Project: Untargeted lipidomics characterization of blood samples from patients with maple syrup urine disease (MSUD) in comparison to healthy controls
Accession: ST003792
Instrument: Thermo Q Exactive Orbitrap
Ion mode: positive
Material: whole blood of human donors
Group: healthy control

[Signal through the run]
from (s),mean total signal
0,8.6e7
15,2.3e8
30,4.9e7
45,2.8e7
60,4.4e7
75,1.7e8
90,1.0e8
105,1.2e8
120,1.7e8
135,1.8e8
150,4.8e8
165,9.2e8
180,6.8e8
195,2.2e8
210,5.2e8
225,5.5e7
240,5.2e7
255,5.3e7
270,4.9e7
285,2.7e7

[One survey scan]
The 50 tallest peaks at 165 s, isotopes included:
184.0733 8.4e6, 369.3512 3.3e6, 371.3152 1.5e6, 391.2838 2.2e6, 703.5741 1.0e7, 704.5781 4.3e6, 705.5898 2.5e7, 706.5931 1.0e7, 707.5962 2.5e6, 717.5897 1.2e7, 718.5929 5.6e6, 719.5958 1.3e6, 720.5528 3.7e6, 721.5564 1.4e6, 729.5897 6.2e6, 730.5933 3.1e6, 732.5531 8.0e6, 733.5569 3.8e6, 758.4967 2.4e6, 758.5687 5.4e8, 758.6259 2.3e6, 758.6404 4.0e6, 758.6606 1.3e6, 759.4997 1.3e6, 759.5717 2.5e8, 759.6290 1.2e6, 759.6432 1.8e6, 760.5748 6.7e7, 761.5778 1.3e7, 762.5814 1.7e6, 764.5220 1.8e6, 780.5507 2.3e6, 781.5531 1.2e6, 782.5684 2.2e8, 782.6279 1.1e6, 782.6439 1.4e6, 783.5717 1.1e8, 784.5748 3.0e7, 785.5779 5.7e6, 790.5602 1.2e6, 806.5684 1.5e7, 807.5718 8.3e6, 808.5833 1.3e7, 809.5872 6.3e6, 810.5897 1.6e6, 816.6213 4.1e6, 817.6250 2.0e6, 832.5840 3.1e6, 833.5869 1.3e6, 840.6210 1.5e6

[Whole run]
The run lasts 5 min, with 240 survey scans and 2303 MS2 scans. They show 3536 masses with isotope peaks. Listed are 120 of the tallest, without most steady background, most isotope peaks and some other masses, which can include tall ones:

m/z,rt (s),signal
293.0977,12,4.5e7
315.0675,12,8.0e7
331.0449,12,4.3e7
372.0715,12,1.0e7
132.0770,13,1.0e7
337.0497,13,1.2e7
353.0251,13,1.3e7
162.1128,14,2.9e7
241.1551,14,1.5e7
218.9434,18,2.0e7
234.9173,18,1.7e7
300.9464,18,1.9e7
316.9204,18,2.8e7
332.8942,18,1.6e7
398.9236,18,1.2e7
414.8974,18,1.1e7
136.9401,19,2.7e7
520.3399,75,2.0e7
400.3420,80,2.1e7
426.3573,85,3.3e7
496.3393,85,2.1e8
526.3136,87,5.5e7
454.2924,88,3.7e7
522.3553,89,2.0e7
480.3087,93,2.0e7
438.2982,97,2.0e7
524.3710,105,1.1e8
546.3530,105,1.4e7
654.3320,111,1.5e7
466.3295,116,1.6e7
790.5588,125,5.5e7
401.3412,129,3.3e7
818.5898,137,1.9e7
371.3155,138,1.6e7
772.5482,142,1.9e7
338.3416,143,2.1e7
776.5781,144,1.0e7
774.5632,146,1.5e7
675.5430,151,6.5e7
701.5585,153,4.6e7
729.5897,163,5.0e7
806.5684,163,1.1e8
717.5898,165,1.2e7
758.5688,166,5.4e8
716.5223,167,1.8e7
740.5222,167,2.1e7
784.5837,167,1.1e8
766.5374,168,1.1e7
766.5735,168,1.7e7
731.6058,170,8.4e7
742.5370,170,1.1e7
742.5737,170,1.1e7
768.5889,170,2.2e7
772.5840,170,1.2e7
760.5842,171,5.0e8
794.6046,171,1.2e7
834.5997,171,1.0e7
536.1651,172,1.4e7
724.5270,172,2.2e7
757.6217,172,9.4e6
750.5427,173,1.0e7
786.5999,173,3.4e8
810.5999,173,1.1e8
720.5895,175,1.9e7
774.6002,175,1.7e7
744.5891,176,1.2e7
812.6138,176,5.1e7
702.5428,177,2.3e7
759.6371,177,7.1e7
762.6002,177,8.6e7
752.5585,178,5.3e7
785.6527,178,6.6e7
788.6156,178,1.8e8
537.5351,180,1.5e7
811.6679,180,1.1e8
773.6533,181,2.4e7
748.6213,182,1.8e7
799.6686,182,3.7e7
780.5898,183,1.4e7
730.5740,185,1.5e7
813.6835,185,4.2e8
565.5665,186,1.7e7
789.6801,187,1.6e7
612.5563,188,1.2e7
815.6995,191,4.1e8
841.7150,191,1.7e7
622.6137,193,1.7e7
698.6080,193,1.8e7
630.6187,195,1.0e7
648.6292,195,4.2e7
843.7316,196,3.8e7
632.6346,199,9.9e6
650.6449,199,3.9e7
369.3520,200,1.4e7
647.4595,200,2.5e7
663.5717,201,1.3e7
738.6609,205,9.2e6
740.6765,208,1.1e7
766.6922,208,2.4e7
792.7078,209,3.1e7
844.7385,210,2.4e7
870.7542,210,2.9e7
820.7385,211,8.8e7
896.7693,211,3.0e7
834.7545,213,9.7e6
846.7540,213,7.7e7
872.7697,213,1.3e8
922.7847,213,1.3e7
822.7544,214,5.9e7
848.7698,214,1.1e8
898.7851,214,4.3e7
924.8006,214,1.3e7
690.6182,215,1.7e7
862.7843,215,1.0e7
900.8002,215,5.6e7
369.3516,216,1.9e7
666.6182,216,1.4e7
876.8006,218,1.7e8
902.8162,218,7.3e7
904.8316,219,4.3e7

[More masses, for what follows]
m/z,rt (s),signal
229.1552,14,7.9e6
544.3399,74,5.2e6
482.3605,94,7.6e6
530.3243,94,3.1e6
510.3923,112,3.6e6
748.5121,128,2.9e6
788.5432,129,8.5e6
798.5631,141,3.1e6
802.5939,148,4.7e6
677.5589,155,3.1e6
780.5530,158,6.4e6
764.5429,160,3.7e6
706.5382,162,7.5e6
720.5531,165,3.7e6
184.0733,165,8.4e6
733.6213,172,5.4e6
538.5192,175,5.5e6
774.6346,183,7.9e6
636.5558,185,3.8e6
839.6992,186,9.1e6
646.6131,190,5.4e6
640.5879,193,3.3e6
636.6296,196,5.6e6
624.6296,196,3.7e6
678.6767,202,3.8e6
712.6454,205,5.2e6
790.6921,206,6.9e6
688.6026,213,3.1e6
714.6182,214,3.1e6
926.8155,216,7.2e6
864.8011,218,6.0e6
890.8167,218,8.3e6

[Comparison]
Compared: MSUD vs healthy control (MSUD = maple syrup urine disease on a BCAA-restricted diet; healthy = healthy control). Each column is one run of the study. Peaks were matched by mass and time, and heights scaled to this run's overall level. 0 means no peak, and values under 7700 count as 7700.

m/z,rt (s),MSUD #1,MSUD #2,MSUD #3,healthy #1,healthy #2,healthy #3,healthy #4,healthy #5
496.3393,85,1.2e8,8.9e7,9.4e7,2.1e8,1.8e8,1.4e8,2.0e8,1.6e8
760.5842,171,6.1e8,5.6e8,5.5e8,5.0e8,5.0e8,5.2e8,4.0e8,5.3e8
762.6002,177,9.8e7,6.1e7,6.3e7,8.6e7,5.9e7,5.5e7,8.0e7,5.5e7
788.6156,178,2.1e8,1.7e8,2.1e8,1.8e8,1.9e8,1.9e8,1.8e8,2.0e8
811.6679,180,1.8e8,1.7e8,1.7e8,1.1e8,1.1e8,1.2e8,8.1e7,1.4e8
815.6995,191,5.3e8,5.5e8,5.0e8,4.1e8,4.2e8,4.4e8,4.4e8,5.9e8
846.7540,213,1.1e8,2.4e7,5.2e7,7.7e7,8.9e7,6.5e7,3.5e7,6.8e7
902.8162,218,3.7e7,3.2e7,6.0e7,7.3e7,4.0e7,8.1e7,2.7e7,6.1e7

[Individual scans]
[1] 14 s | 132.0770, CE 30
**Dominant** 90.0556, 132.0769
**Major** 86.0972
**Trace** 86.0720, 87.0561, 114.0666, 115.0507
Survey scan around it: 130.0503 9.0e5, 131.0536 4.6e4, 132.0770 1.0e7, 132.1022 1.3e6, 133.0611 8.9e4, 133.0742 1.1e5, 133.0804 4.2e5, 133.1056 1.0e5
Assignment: Likely Creatine, CN(CC(=O)O)C(=N)N (C4H9N3O2, [M+H]+). Estimated probability 0.89. Likely class: Carboxylic acids and derivatives.
Annotated peaks:
- m/z 90.0556 C3H8NO2+ (loss of CH2N2)
- m/z 132.0769 precursor
Chance of each structure for C4H9N3O2 [M+H]+:
- Creatine, CN(CC(=O)O)C(=N)N: 89%
- none of these: 11%

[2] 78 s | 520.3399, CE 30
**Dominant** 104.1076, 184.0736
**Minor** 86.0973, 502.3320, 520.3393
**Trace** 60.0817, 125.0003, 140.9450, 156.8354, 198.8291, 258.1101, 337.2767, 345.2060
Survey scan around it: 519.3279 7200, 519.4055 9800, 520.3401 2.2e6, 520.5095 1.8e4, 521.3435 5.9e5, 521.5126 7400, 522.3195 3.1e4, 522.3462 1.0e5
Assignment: lysophosphatidylcholine; LPC 18:2; C26H50NO7P; [M+H]+.
Annotated peaks:
- m/z 86.0973 C5H12N+
- m/z 104.1076 C5H14NO+
- m/z 125.0003 C2H6O4P+
- m/z 184.0736 C5H15NO4P+
- m/z 502.3320 C26H49NO6P+ (loss of H2O)
- m/z 520.3393 precursor

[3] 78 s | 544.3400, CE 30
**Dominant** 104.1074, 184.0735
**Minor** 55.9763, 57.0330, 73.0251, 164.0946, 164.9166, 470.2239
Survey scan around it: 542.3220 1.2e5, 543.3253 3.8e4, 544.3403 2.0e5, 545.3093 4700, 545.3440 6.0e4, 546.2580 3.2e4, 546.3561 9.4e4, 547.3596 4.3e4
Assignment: [M+H]+ of LPC 20:4, C28H50NO7P (rule-based lipid annotation). Double-bond position and branching are not determined.
Annotated peaks:
- m/z 57.0330 C3H5O+
- m/z 104.1074 C5H14NO+

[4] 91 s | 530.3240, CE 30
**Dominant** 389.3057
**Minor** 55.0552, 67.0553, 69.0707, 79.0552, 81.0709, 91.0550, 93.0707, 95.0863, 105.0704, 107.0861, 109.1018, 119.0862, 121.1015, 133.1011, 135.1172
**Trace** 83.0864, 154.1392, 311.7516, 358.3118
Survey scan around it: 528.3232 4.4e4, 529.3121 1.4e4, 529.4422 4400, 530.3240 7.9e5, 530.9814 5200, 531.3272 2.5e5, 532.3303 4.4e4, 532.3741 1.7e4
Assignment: Level 3: LPE 22:4 | C27H48NO7P | [M+H]+.
Annotated peaks:
- m/z 55.0552 C4H7+
- m/z 67.0553 C5H7+
- m/z 69.0707 C5H9+
- m/z 79.0552 C6H7+
- m/z 81.0709 C6H9+
- m/z 91.0550 C7H7+
- m/z 93.0707 C7H9+
- m/z 95.0863 C7H11+
- m/z 105.0704 C8H9+
- m/z 107.0861 C8H11+
- m/z 109.1018 C8H13+
- m/z 119.0862 C9H11+
- m/z 121.1015 C9H13+
- m/z 133.1011 C10H13+
- m/z 135.1172 C10H15+

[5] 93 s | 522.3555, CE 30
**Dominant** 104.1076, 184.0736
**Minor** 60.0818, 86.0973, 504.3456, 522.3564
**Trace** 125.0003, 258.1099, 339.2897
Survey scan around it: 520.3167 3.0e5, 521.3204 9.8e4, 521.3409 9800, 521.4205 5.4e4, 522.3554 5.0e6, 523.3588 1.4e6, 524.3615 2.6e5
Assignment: Level 3: LPC 18:1 | C26H52NO7P | [M+H]+.
Annotated peaks:
- m/z 60.0818 C3H10N+
- m/z 86.0973 C5H12N+
- m/z 104.1076 C5H14NO+
- m/z 184.0736 C5H15NO4P+
- m/z 522.3564 precursor

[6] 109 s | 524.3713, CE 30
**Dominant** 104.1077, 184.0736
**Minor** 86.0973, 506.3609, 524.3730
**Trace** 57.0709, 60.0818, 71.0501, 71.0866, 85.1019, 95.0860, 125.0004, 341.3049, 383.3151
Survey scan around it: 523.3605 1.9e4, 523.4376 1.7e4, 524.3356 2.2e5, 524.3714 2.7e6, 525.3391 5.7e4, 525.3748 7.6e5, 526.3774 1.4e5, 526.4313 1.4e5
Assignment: Level 3: LPC 18:0 | C26H54NO7P | [M+H]+.
Annotated peaks:
- m/z 60.0818 C3H10N+
- m/z 86.0973 C5H12N+
- m/z 104.1077 C5H14NO+
- m/z 184.0736 C5H15NO4P+
- m/z 524.3730 precursor

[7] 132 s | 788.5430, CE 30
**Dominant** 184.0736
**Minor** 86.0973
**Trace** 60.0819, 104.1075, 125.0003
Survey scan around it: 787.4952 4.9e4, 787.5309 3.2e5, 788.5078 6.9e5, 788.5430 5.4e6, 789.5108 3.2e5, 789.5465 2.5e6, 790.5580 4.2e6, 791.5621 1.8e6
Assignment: Likely the lipid PS 36:2 (C42H78NO10P, [M+H]+). Estimated probability 0.85.
Annotated peaks:
- m/z 86.0973 C5H12N+
- m/z 184.0736 C5H15NO4P+

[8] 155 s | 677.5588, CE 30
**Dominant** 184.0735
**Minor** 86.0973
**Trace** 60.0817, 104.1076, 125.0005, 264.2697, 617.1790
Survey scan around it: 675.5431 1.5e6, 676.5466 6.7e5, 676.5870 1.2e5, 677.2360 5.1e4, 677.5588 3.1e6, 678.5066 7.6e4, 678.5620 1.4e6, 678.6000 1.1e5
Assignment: Fragments are those of a sphingomyelin. Mass fits SM 32:0;O2, C37H77N2O6P, as [M+H]+.
Annotated peaks:
- m/z 86.0973 C5H12N+

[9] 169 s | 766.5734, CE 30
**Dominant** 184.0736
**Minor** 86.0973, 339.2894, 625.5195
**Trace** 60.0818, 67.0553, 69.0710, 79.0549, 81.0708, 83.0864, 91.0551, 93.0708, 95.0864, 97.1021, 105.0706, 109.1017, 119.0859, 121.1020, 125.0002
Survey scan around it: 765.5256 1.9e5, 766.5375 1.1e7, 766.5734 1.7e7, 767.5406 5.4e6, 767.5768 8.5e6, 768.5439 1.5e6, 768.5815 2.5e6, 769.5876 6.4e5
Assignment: ether phosphatidylcholine; PC O-36:5; C44H80NO7P; [M+H]+. Only the total of carbons and double bonds is known.
Annotated peaks:
- m/z 86.0973 C5H12N+
- m/z 184.0736 C5H15NO4P+
- m/z 625.5195 C34H74O7P+ (loss of C10H7N)

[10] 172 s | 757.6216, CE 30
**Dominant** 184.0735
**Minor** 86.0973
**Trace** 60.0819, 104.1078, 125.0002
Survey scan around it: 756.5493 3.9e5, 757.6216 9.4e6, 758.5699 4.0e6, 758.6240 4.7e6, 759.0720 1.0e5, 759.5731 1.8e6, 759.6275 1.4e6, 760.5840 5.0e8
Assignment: Lipid: SM 38:2;O2 (C43H85N2O6P, [M+H]+).
Annotated peaks:
- m/z 86.0973 C5H12N+

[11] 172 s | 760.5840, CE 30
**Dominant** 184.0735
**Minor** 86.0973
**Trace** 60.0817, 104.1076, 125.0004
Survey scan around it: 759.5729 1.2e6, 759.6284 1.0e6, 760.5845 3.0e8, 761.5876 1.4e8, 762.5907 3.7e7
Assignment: Fragments are those of a phosphatidylcholine. Mass fits PC 34:1, C42H82NO8P, as [M+H]+. Sum composition; the individual chains are not resolved.
Annotated peaks:
- m/z 86.0973 C5H12N+

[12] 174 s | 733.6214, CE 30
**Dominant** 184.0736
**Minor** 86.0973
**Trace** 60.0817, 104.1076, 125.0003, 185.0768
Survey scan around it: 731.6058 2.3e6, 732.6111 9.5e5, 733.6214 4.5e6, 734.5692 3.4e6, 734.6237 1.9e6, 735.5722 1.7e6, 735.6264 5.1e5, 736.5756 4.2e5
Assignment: SM 36:0;O2, C41H85N2O6P, [M+H]+; sphingomyelin by its class-specific fragments.
Annotated peaks:
- m/z 86.0973 C5H12N+
- m/z 184.0736 C5H15NO4P+

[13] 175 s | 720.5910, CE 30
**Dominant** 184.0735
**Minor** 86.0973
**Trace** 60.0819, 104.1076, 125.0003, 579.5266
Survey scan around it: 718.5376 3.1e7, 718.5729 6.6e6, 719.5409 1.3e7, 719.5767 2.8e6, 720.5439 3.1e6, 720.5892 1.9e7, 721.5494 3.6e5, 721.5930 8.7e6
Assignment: Lipid: PC O-32:0 (C40H82NO7P, [M+H]+).
Annotated peaks:
- m/z 86.0973 C5H12N+

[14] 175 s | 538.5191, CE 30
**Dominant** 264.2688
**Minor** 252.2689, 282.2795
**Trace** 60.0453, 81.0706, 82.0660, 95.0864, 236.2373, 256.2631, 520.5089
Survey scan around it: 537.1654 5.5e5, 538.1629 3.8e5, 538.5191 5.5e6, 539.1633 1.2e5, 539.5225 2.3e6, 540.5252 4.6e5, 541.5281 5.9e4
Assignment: [M+H]+ of Cer 18:1;O2/16:0, C34H67NO3 (rule-based lipid annotation). Double-bond positions are not determined.

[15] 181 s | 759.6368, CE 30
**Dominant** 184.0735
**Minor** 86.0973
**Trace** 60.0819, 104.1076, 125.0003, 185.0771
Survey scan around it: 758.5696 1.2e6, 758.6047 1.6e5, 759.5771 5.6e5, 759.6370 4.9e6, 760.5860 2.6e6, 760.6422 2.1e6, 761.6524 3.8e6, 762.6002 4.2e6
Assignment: Level 3: SM 38:1;O2 | C43H87N2O6P | [M+H]+.
Annotated peaks:
- m/z 86.0973 C5H12N+

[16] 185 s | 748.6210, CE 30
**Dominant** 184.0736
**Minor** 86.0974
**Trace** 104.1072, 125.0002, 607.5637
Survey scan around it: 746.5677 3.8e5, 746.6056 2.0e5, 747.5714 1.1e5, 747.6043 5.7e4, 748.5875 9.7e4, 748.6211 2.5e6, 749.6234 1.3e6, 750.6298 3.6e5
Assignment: ether phosphatidylcholine; PC O-34:0; C42H86NO7P; [M+H]+.
Annotated peaks:
- m/z 86.0974 C5H12N+
- m/z 184.0736 C5H15NO4P+

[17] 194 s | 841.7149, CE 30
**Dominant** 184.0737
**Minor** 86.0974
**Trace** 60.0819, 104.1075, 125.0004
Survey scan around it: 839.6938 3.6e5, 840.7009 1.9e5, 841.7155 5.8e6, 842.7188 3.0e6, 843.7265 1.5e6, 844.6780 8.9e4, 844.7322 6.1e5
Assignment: sphingomyelin; SM 44:2;O2; C49H97N2O6P; [M+H]+. Only the total of carbons and double bonds is known.
Annotated peaks:
- m/z 86.0974 C5H12N+
- m/z 184.0737 C5H15NO4P+

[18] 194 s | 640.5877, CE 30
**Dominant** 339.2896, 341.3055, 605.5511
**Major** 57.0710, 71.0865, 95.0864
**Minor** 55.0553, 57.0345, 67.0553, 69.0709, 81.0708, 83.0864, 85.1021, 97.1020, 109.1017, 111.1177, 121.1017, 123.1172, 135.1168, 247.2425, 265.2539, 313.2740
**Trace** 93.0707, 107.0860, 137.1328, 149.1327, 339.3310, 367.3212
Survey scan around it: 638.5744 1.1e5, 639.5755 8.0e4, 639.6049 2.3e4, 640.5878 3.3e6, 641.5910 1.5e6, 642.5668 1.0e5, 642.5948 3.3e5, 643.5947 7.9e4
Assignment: The fragments point to diacylglycerol: DG 18:0_18:1, C39H74O5, [M+NH4]+.
Annotated peaks:
- m/z 55.0553 C4H7+
- m/z 57.0345 C3H5O+
- m/z 57.0710 C4H9+
- m/z 67.0553 C5H7+
- m/z 69.0709 C5H9+
- m/z 71.0865 C5H11+
- m/z 81.0708 C6H9+
- m/z 83.0864 C6H11+
- m/z 85.1021 C6H13+
- m/z 93.0707 C7H9+
- m/z 95.0864 C7H11+
- m/z 97.1020 C7H13+
- m/z 107.0860 C8H11+
- m/z 109.1017 C8H13+
- m/z 111.1177 C8H15+
- m/z 121.1017 C9H13+
- m/z 123.1172 C9H15+
- m/z 135.1168 C10H15+
- m/z 137.1328 C10H17+
- m/z 149.1327 C11H17+
- m/z 247.2425 C18H31+
- m/z 265.2539 C18H33O+

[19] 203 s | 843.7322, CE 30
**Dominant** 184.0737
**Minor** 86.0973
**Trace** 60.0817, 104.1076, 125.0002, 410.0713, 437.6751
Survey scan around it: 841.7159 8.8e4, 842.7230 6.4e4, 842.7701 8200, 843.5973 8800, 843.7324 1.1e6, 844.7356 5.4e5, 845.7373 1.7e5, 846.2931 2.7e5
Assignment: sphingomyelin; SM 44:1;O2; C49H99N2O6P; [M+H]+.
Annotated peaks:
- m/z 86.0973 C5H12N+
- m/z 184.0737 C5H15NO4P+

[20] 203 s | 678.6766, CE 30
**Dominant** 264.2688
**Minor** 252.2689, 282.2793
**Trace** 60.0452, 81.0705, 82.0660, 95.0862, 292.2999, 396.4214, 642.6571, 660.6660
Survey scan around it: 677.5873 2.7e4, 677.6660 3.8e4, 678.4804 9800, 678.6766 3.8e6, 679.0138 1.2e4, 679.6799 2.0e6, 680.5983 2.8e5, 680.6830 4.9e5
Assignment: ceramide; Cer 18:1;O2/26:0; C44H87NO3; [M+H]+. Double-bond positions are not determined.

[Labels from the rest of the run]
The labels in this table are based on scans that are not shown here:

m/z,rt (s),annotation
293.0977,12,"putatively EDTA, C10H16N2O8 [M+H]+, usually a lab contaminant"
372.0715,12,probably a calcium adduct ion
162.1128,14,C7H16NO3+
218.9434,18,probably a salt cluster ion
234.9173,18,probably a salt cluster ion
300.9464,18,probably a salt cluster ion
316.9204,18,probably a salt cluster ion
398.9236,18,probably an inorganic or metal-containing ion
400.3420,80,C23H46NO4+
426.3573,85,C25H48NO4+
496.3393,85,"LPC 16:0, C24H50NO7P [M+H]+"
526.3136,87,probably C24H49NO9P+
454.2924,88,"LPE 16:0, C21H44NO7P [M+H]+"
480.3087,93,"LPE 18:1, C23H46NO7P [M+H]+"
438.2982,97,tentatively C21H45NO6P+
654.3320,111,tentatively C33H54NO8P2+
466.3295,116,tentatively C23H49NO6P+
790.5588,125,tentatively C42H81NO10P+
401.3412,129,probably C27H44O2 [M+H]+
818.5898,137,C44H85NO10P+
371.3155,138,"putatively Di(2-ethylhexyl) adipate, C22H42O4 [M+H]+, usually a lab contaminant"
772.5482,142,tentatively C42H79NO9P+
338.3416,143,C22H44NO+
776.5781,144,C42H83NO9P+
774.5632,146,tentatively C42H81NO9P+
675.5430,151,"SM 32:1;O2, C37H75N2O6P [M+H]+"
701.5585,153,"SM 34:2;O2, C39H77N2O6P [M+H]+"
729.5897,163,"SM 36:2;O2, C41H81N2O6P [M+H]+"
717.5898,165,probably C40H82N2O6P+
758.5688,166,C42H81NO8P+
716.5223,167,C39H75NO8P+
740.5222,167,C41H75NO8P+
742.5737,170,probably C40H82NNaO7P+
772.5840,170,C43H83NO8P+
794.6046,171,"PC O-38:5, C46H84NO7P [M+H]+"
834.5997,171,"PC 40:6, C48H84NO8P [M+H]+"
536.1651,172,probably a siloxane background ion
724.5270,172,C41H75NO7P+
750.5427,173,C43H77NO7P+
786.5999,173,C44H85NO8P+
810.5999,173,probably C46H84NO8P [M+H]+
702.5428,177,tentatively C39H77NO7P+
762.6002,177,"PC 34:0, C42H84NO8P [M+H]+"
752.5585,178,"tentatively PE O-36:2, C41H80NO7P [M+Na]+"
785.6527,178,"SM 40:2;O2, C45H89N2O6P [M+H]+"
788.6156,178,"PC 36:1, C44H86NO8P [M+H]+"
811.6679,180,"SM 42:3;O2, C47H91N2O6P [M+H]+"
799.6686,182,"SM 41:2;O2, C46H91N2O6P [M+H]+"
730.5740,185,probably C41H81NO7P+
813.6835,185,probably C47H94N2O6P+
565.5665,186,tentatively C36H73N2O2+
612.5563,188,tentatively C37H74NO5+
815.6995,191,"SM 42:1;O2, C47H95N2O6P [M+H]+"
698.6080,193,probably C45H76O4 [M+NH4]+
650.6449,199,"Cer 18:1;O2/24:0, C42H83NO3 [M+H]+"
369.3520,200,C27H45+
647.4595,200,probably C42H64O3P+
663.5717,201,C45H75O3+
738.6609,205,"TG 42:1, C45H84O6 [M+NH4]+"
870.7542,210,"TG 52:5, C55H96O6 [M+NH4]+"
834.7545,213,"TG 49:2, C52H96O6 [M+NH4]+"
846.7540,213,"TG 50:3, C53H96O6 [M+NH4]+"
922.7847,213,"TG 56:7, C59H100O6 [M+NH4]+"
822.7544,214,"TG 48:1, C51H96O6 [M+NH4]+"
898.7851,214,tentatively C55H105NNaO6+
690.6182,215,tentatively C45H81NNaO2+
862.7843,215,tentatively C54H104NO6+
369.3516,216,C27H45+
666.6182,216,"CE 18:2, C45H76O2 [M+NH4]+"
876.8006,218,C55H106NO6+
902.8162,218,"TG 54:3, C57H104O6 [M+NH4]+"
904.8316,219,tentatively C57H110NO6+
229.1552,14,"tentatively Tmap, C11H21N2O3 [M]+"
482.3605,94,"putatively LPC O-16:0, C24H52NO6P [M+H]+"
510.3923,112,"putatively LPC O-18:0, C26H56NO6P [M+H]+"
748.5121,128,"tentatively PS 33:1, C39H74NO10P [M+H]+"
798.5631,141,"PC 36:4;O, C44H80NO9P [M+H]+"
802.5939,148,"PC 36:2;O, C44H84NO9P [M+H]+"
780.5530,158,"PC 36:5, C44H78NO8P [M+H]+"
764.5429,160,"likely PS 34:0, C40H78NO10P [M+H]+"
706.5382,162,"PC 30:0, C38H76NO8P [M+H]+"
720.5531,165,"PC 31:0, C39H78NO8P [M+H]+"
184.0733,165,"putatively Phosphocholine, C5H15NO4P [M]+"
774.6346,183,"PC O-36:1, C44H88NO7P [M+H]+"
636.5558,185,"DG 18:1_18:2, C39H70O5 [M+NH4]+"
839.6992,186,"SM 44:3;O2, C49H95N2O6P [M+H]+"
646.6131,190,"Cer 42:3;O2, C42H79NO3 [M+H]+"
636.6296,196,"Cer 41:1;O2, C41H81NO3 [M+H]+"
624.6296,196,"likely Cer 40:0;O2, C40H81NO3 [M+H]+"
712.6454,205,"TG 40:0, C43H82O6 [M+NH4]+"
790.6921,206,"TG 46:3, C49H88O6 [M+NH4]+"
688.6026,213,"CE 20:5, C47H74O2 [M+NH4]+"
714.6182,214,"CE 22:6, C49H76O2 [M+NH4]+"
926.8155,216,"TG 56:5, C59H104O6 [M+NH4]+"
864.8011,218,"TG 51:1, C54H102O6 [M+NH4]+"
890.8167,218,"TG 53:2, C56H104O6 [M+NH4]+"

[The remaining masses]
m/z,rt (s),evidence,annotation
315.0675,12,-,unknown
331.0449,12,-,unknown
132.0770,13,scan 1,"likely Creatine, C4H9N3O2 [M+H]+"
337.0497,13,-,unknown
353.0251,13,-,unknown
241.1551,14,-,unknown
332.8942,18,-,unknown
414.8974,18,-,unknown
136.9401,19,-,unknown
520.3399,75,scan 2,"LPC 18:2, C26H50NO7P [M+H]+"
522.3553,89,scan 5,"LPC 18:1, C26H52NO7P [M+H]+"
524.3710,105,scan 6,"LPC 18:0, C26H54NO7P [M+H]+"
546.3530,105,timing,probably [M+Na]+ of the molecule that gives 524.3710 (LPC 18:0)
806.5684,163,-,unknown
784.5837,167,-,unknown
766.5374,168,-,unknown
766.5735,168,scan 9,"PC O-36:5, C44H80NO7P [M+H]+"
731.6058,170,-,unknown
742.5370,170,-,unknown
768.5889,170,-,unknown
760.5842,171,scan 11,"PC 34:1, C42H82NO8P [M+H]+"
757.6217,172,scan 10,"SM 38:2;O2, C43H85N2O6P [M+H]+"
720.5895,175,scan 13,"PC O-32:0, C40H82NO7P [M+H]+"
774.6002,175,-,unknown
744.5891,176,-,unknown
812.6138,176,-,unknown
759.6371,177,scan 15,"SM 38:1;O2, C43H87N2O6P [M+H]+"
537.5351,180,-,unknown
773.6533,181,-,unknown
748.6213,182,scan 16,"PC O-34:0, C42H86NO7P [M+H]+"
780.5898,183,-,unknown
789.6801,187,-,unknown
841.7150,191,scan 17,"SM 44:2;O2, C49H97N2O6P [M+H]+"
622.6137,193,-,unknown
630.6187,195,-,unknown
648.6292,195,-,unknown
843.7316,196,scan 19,"SM 44:1;O2, C49H99N2O6P [M+H]+"
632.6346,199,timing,probably [M+H-H2O]+ of the molecule that gives 650.6449 (Cer 18:1;O2/24:0)
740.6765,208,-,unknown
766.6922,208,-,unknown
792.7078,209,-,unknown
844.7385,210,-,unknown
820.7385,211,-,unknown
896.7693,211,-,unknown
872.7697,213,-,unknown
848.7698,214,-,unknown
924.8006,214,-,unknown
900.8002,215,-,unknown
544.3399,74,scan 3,"LPC 20:4, C28H50NO7P [M+H]+"
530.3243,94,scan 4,"LPE 22:4, C27H48NO7P [M+H]+"
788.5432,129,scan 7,"likely PS 36:2, C42H78NO10P [M+H]+"
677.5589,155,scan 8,"SM 32:0;O2, C37H77N2O6P [M+H]+"
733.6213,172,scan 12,"SM 36:0;O2, C41H85N2O6P [M+H]+"
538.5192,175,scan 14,"Cer 18:1;O2/16:0, C34H67NO3 [M+H]+"
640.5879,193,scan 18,"DG 18:0_18:1, C39H74O5 [M+NH4]+"
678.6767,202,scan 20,"Cer 18:1;O2/26:0, C44H87NO3 [M+H]+"

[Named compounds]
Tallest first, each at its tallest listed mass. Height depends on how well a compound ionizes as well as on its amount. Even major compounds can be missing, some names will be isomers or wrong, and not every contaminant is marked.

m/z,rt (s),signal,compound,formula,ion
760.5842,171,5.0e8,PC 34:1,C42H82NO8P,[M+H]+
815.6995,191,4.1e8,SM 42:1;O2,C47H95N2O6P,[M+H]+
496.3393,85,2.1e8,LPC 16:0,C24H50NO7P,[M+H]+
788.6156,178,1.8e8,PC 36:1,C44H86NO8P,[M+H]+
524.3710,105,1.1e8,LPC 18:0,C26H54NO7P,[M+H]+
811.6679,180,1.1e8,SM 42:3;O2,C47H91N2O6P,[M+H]+
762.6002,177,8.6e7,PC 34:0,C42H84NO8P,[M+H]+
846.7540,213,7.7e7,TG 50:3,C53H96O6,[M+NH4]+
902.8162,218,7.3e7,TG 54:3,C57H104O6,[M+NH4]+
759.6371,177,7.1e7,SM 38:1;O2,C43H87N2O6P,[M+H]+
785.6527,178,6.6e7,SM 40:2;O2,C45H89N2O6P,[M+H]+
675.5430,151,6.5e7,SM 32:1;O2,C37H75N2O6P,[M+H]+
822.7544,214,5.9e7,TG 48:1,C51H96O6,[M+NH4]+
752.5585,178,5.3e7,tentatively PE O-36:2,C41H80NO7P,[M+Na]+
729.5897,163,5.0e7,SM 36:2;O2,C41H81N2O6P,[M+H]+
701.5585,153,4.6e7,SM 34:2;O2,C39H77N2O6P,[M+H]+
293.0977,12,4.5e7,"putatively EDTA, usually a lab contaminant",C10H16N2O8,[M+H]+
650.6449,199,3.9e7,Cer 18:1;O2/24:0,C42H83NO3,[M+H]+
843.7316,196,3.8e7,SM 44:1;O2,C49H99N2O6P,[M+H]+
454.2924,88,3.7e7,LPE 16:0,C21H44NO7P,[M+H]+
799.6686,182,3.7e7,SM 41:2;O2,C46H91N2O6P,[M+H]+
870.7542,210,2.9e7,TG 52:5,C55H96O6,[M+NH4]+
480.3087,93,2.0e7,LPE 18:1,C23H46NO7P,[M+H]+
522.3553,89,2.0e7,LPC 18:1,C26H52NO7P,[M+H]+
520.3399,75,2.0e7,LPC 18:2,C26H50NO7P,[M+H]+
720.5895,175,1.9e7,PC O-32:0,C40H82NO7P,[M+H]+
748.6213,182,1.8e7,PC O-34:0,C42H86NO7P,[M+H]+
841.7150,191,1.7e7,SM 44:2;O2,C49H97N2O6P,[M+H]+
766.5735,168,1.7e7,PC O-36:5,C44H80NO7P,[M+H]+
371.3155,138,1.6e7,"putatively Di(2-ethylhexyl) adipate, usually a lab contaminant",C22H42O4,[M+H]+
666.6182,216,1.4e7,CE 18:2,C45H76O2,[M+NH4]+
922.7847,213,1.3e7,TG 56:7,C59H100O6,[M+NH4]+
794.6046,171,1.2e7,PC O-38:5,C46H84NO7P,[M+H]+
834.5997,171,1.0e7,PC 40:6,C48H84NO8P,[M+H]+
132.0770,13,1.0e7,likely Creatine,C4H9N3O2,[M+H]+
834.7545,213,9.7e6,TG 49:2,C52H96O6,[M+NH4]+
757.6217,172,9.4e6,SM 38:2;O2,C43H85N2O6P,[M+H]+
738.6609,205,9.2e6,TG 42:1,C45H84O6,[M+NH4]+
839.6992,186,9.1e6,SM 44:3;O2,C49H95N2O6P,[M+H]+
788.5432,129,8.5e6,likely PS 36:2,C42H78NO10P,[M+H]+
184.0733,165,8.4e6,putatively Phosphocholine,C5H15NO4P,[M]+
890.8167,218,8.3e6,TG 53:2,C56H104O6,[M+NH4]+
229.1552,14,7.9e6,tentatively Tmap,C11H21N2O3,[M]+
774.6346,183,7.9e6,PC O-36:1,C44H88NO7P,[M+H]+
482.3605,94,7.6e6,putatively LPC O-16:0,C24H52NO6P,[M+H]+
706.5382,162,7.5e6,PC 30:0,C38H76NO8P,[M+H]+
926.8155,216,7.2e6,TG 56:5,C59H104O6,[M+NH4]+
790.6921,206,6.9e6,TG 46:3,C49H88O6,[M+NH4]+
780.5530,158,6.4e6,PC 36:5,C44H78NO8P,[M+H]+
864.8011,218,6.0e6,TG 51:1,C54H102O6,[M+NH4]+
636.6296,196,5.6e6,Cer 41:1;O2,C41H81NO3,[M+H]+
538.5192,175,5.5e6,Cer 18:1;O2/16:0,C34H67NO3,[M+H]+
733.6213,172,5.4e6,SM 36:0;O2,C41H85N2O6P,[M+H]+
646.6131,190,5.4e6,Cer 42:3;O2,C42H79NO3,[M+H]+
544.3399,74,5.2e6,LPC 20:4,C28H50NO7P,[M+H]+
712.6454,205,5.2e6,TG 40:0,C43H82O6,[M+NH4]+
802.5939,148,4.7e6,PC 36:2;O,C44H84NO9P,[M+H]+
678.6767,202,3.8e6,Cer 18:1;O2/26:0,C44H87NO3,[M+H]+
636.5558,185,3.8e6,DG 18:1_18:2,C39H70O5,[M+NH4]+
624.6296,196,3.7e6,likely Cer 40:0;O2,C40H81NO3,[M+H]+
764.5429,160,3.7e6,likely PS 34:0,C40H78NO10P,[M+H]+
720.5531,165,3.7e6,PC 31:0,C39H78NO8P,[M+H]+
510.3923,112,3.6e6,putatively LPC O-18:0,C26H56NO6P,[M+H]+
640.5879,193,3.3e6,DG 18:0_18:1,C39H74O5,[M+NH4]+
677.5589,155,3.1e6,SM 32:0;O2,C37H77N2O6P,[M+H]+
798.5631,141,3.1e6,PC 36:4;O,C44H80NO9P,[M+H]+
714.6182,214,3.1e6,CE 22:6,C49H76O2,[M+NH4]+
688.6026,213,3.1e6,CE 20:5,C47H74O2,[M+NH4]+
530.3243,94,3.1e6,LPE 22:4,C27H48NO7P,[M+H]+
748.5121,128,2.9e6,tentatively PS 33:1,C39H74NO10P,[M+H]+

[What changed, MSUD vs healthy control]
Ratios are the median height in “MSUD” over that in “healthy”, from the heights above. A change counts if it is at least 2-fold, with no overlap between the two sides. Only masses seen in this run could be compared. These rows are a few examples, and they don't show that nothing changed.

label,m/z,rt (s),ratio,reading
"SM 42:3;O2, C47H91N2O6P [M+H]+",811.6679,180,1.55,no clear change
"SM 42:1;O2, C47H95N2O6P [M+H]+",815.6995,191,1.2,no clear change
"PC 34:1, C42H82NO8P [M+H]+",760.5842,171,1.1,no clear change
"PC 36:1, C44H86NO8P [M+H]+",788.6156,178,1.1,no clear change
"PC 34:0, C42H84NO8P [M+H]+",762.6002,177,1.1,no clear change
"TG 50:3, C53H96O6 [M+NH4]+",846.7540,213,0.76,no clear change
"TG 54:3, C57H104O6 [M+NH4]+",902.8162,218,0.61,no clear change
"LPC 16:0, C24H50NO7P [M+H]+",496.3393,85,0.52,no clear change

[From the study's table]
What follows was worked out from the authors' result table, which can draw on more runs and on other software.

== Lipids in whole blood of healthy humans by positive-mode LC-MS (rows 1–214 of 429) ==

Whole blood from healthy donors was extracted with cold methanol and analysed by reversed-phase liquid chromatography–mass spectrometry in positive ion mode. This mode captures choline-containing phospholipids, sphingomyelins, ceramides, glycerolipids, cholesteryl esters and acylcarnitines. The donors were the healthy reference group for a study of maple syrup urine disease, a recessive disorder of branched-chain amino acid catabolism.

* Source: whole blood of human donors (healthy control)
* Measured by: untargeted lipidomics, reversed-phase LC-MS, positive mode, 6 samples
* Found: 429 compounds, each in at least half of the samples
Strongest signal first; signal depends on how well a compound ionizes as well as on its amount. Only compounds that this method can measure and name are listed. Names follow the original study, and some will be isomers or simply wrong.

* PC 34:2
* SM 42:2;O2
* PC 34:1
* PC 36:2
* SM 34:1;O2
* PC 36:4
* SM 40:1;O2
* LPC 16:0
* PC 38:6
* PC 36:1
* PC 36:3
* PC 38:4
* LPC 18:0
* SM 42:3;O2
* PC 32:0
* SM 40:2;O2
* SM 36:1;O2
* SM 41:1;O2
* Cer 18:1;O2/24:1
* PC 15:1_16:0
* Cholesterol
* PC 34:0
* PC 38:3
* TG 16:0_16:1_18:2
* Cer 18:1;O2/24:0
* SM 32:1;O2
* SM 34:2;O2
* TG 18:1_18:1_18:2
* SM 38:1;O2
* SM 33:1;O2
* TG 18:1_18:2_18:2
* LPC 18:2
* TG 16:0_16:0_18:1
* PC 32:1
* SM 44:1;O2
* SM 41:2;O2
* CAR 18:1
* LPC 18:1
* PC P-18:1
* PC 33:1
* CE 18:2
* SM 36:2;O2
* TG 16:0_18:2_18:3
* PC 15:1_18:1
* TG 18:1_18:2_18:3
* SM 44:2;O2
* PC O-15:1_22:4
* PC O-34:1
* PC 35:5
* PC O-13:1_20:4
* CAR 16:0
* Cer 18:1;O2/22:0
* PC O-13:1_22:5
* PC 15:2_16:0
* TG 14:0_16:0_18:1
* PC 34:3
* PC 18:2_15:1
* PC O-15:1_22:5
* SM 39:1;O2
* SM 43:1;O2
* TG 12:0_16:0_18:1
* PC O-36:4
* PC 35:2
* PC O-38:4
* CAR 18:0
* PC 35:1
* PC O-31:2
* CE 20:4
* TG 18:0_18:1_18:1
* TG 12:0_18:1_18:2
* PC 40:6
* PC O-15:1_18:1
* PC O-18:4_18:1
* PC O-32:0
* SM 35:1;O2
* PC 36:5
* PC O-34:0
* PC O-36:2
* SM 42:1;O2
* PC O-38:5
* PC O-15:1_22:6
* SM 43:2;O2
* SM 44:3;O2
* TG 18:1_18:2_20:3
* Cer 18:2;O2/24:1
* PC O-34:3
* PC 40:5
* SM 38:2;O2
* PC 37:4
* LPC P-13:0
* PC 38:2
* PC 35:6
* PC 32:2
* PC O-15:2_18:1
* TG 18:2_18:2_18:3
* PC O-34:2
* CAR 18:2
* TG 12:0_14:0_18:1
* LPC 20:4
* PC 40:4
* TG 18:0_18:1_20:4
* Cer 20:1;O2/24:0
* Cer 18:1;O2/16:0
* PC 30:0
* TG 15:0_16:0_18:1
* PC 31:0
* TG 16:0_17:1_18:1
* PC O-40:6
* PC 13:0_16:0
* Cer 18:0;O2/24:0
* TG 15:0_18:1_18:2
* SM 42:3;O3
* DG P-10:0_18:4
* CAR 22:3
* PC 33:2
* PC O-15:2_20:5
* DG 16:0_18:1
* TG 12:0_14:0_18:0
* TG 16:1_18:2_18:3
* TG 18:2_18:2_20:4
* DG 18:0_18:2
* PC 40:7
* PC P-15:2_20:4
* CE 18:3
* TG 12:0_14:0_16:0
* SM 42:1;O3
* PC O-15:1_22:3
* PC 37:5
* Cer 18:1;O2/20:0
* LPC O-16:0
* TG 15:0_16:0_18:2
* SPB 20:0;O2
* TG 17:0_18:1_18:2
* PC O-40:4
* PC O-38:6
* Cer 20:1;O2/24:1
* TG 17:0_18:1_18:1
* PC 33:4
* DG 18:1_18:2
* SM 36:0;O2
* PC O-44:5
* SM 37:1;O2
* SM 40:3;O2
* TG 14:0_18:2_18:3
* SM 34:1;O3
* TG 12:0_14:0_18:2
* Cer 16:1;O2/24:1
* SPHP 18:1
* Hex2Cer 18:1;O2/16:0
* TG 12:0_12:0_18:1
* PC 36:0
* Cer 18:0;O2/22:0
* TG 15:0_18:2_18:2
* PC 31:3
* TG 12:0_16:0_18:3
* TG 10:0_14:0_16:0
* PC 13:1_16:0
* PC O-15:2_22:6
* Hex3Cer 18:1;O2/24:0
* Cer 18:1;O2/18:0
* TG 16:0_17:0_18:1
* CE 20:5
* PC O-13:1_18:2
* DG 16:0_18:2
* PC O-42:4
* CAR 3:0
* Cer 18:0;O/24:0
* SM 32:0;O2
* PC O-14:1_22:4
* Cer 18:2;O2/23:0
* PC 31:1
* SM 41:3;O2
* CAR 23:3
* LPC P-18:0
* TG 20:1_18:1_18:2
* PC 35:3
* PC O-42:2
* PC 37:3
* Cer 19:1;O2/24:0
* PC 34:4
* PC O-42:5
* SM 30:1;O2
* SPHP 18:0;O2
* PC O-44:6
* TG 14:0_15:0_18:1
* PC 37:2
* CE 22:6
* DG 18:1_18:3
* PC 35:4
* Cer 45:4;O2
* TG 12:0_12:0_14:0
* LPC 16:1
* PC 15:0_22:6
* Cer 17:0;O3/24:1
* SM 42:2;O3
* Hex2Cer 18:1;O2/24:1
* SM 39:2;O2
* SM 36:3;O2
* PC O-37:2
* PC O-36:0
* SM 42:0;O3
* DG 18:0_18:1
* TG 15:0_16:1_18:2
* PC O-17:1_22:4
* LPC O-18:0
* LPC 14:0
* PC O-40:3
* TG 18:1_18:2_22:5
* PC 33:3
* PC O-13:1_20:5
* PC 30:1
* SM 34:0;O3
* TG 18:1_18:1_20:1
* TG 18:1_18:2_22:6

Phosphatidylcholines such as PC 34:2 and PC 34:1 and sphingomyelins such as SM 42:2;O2 and SM 34:1;O2 lead the list, consistent with the outer membrane leaflet of blood cells and plasma lipoproteins, with LPC 16:0 the main lysophospholipid. Triacylglycerols, ceramides and long-chain acylcarnitines such as CAR 18:1 and CAR 16:0 are also prominent. Cholesterol and cholesteryl esters ionize poorly under these conditions, so their rank understates their true abundance.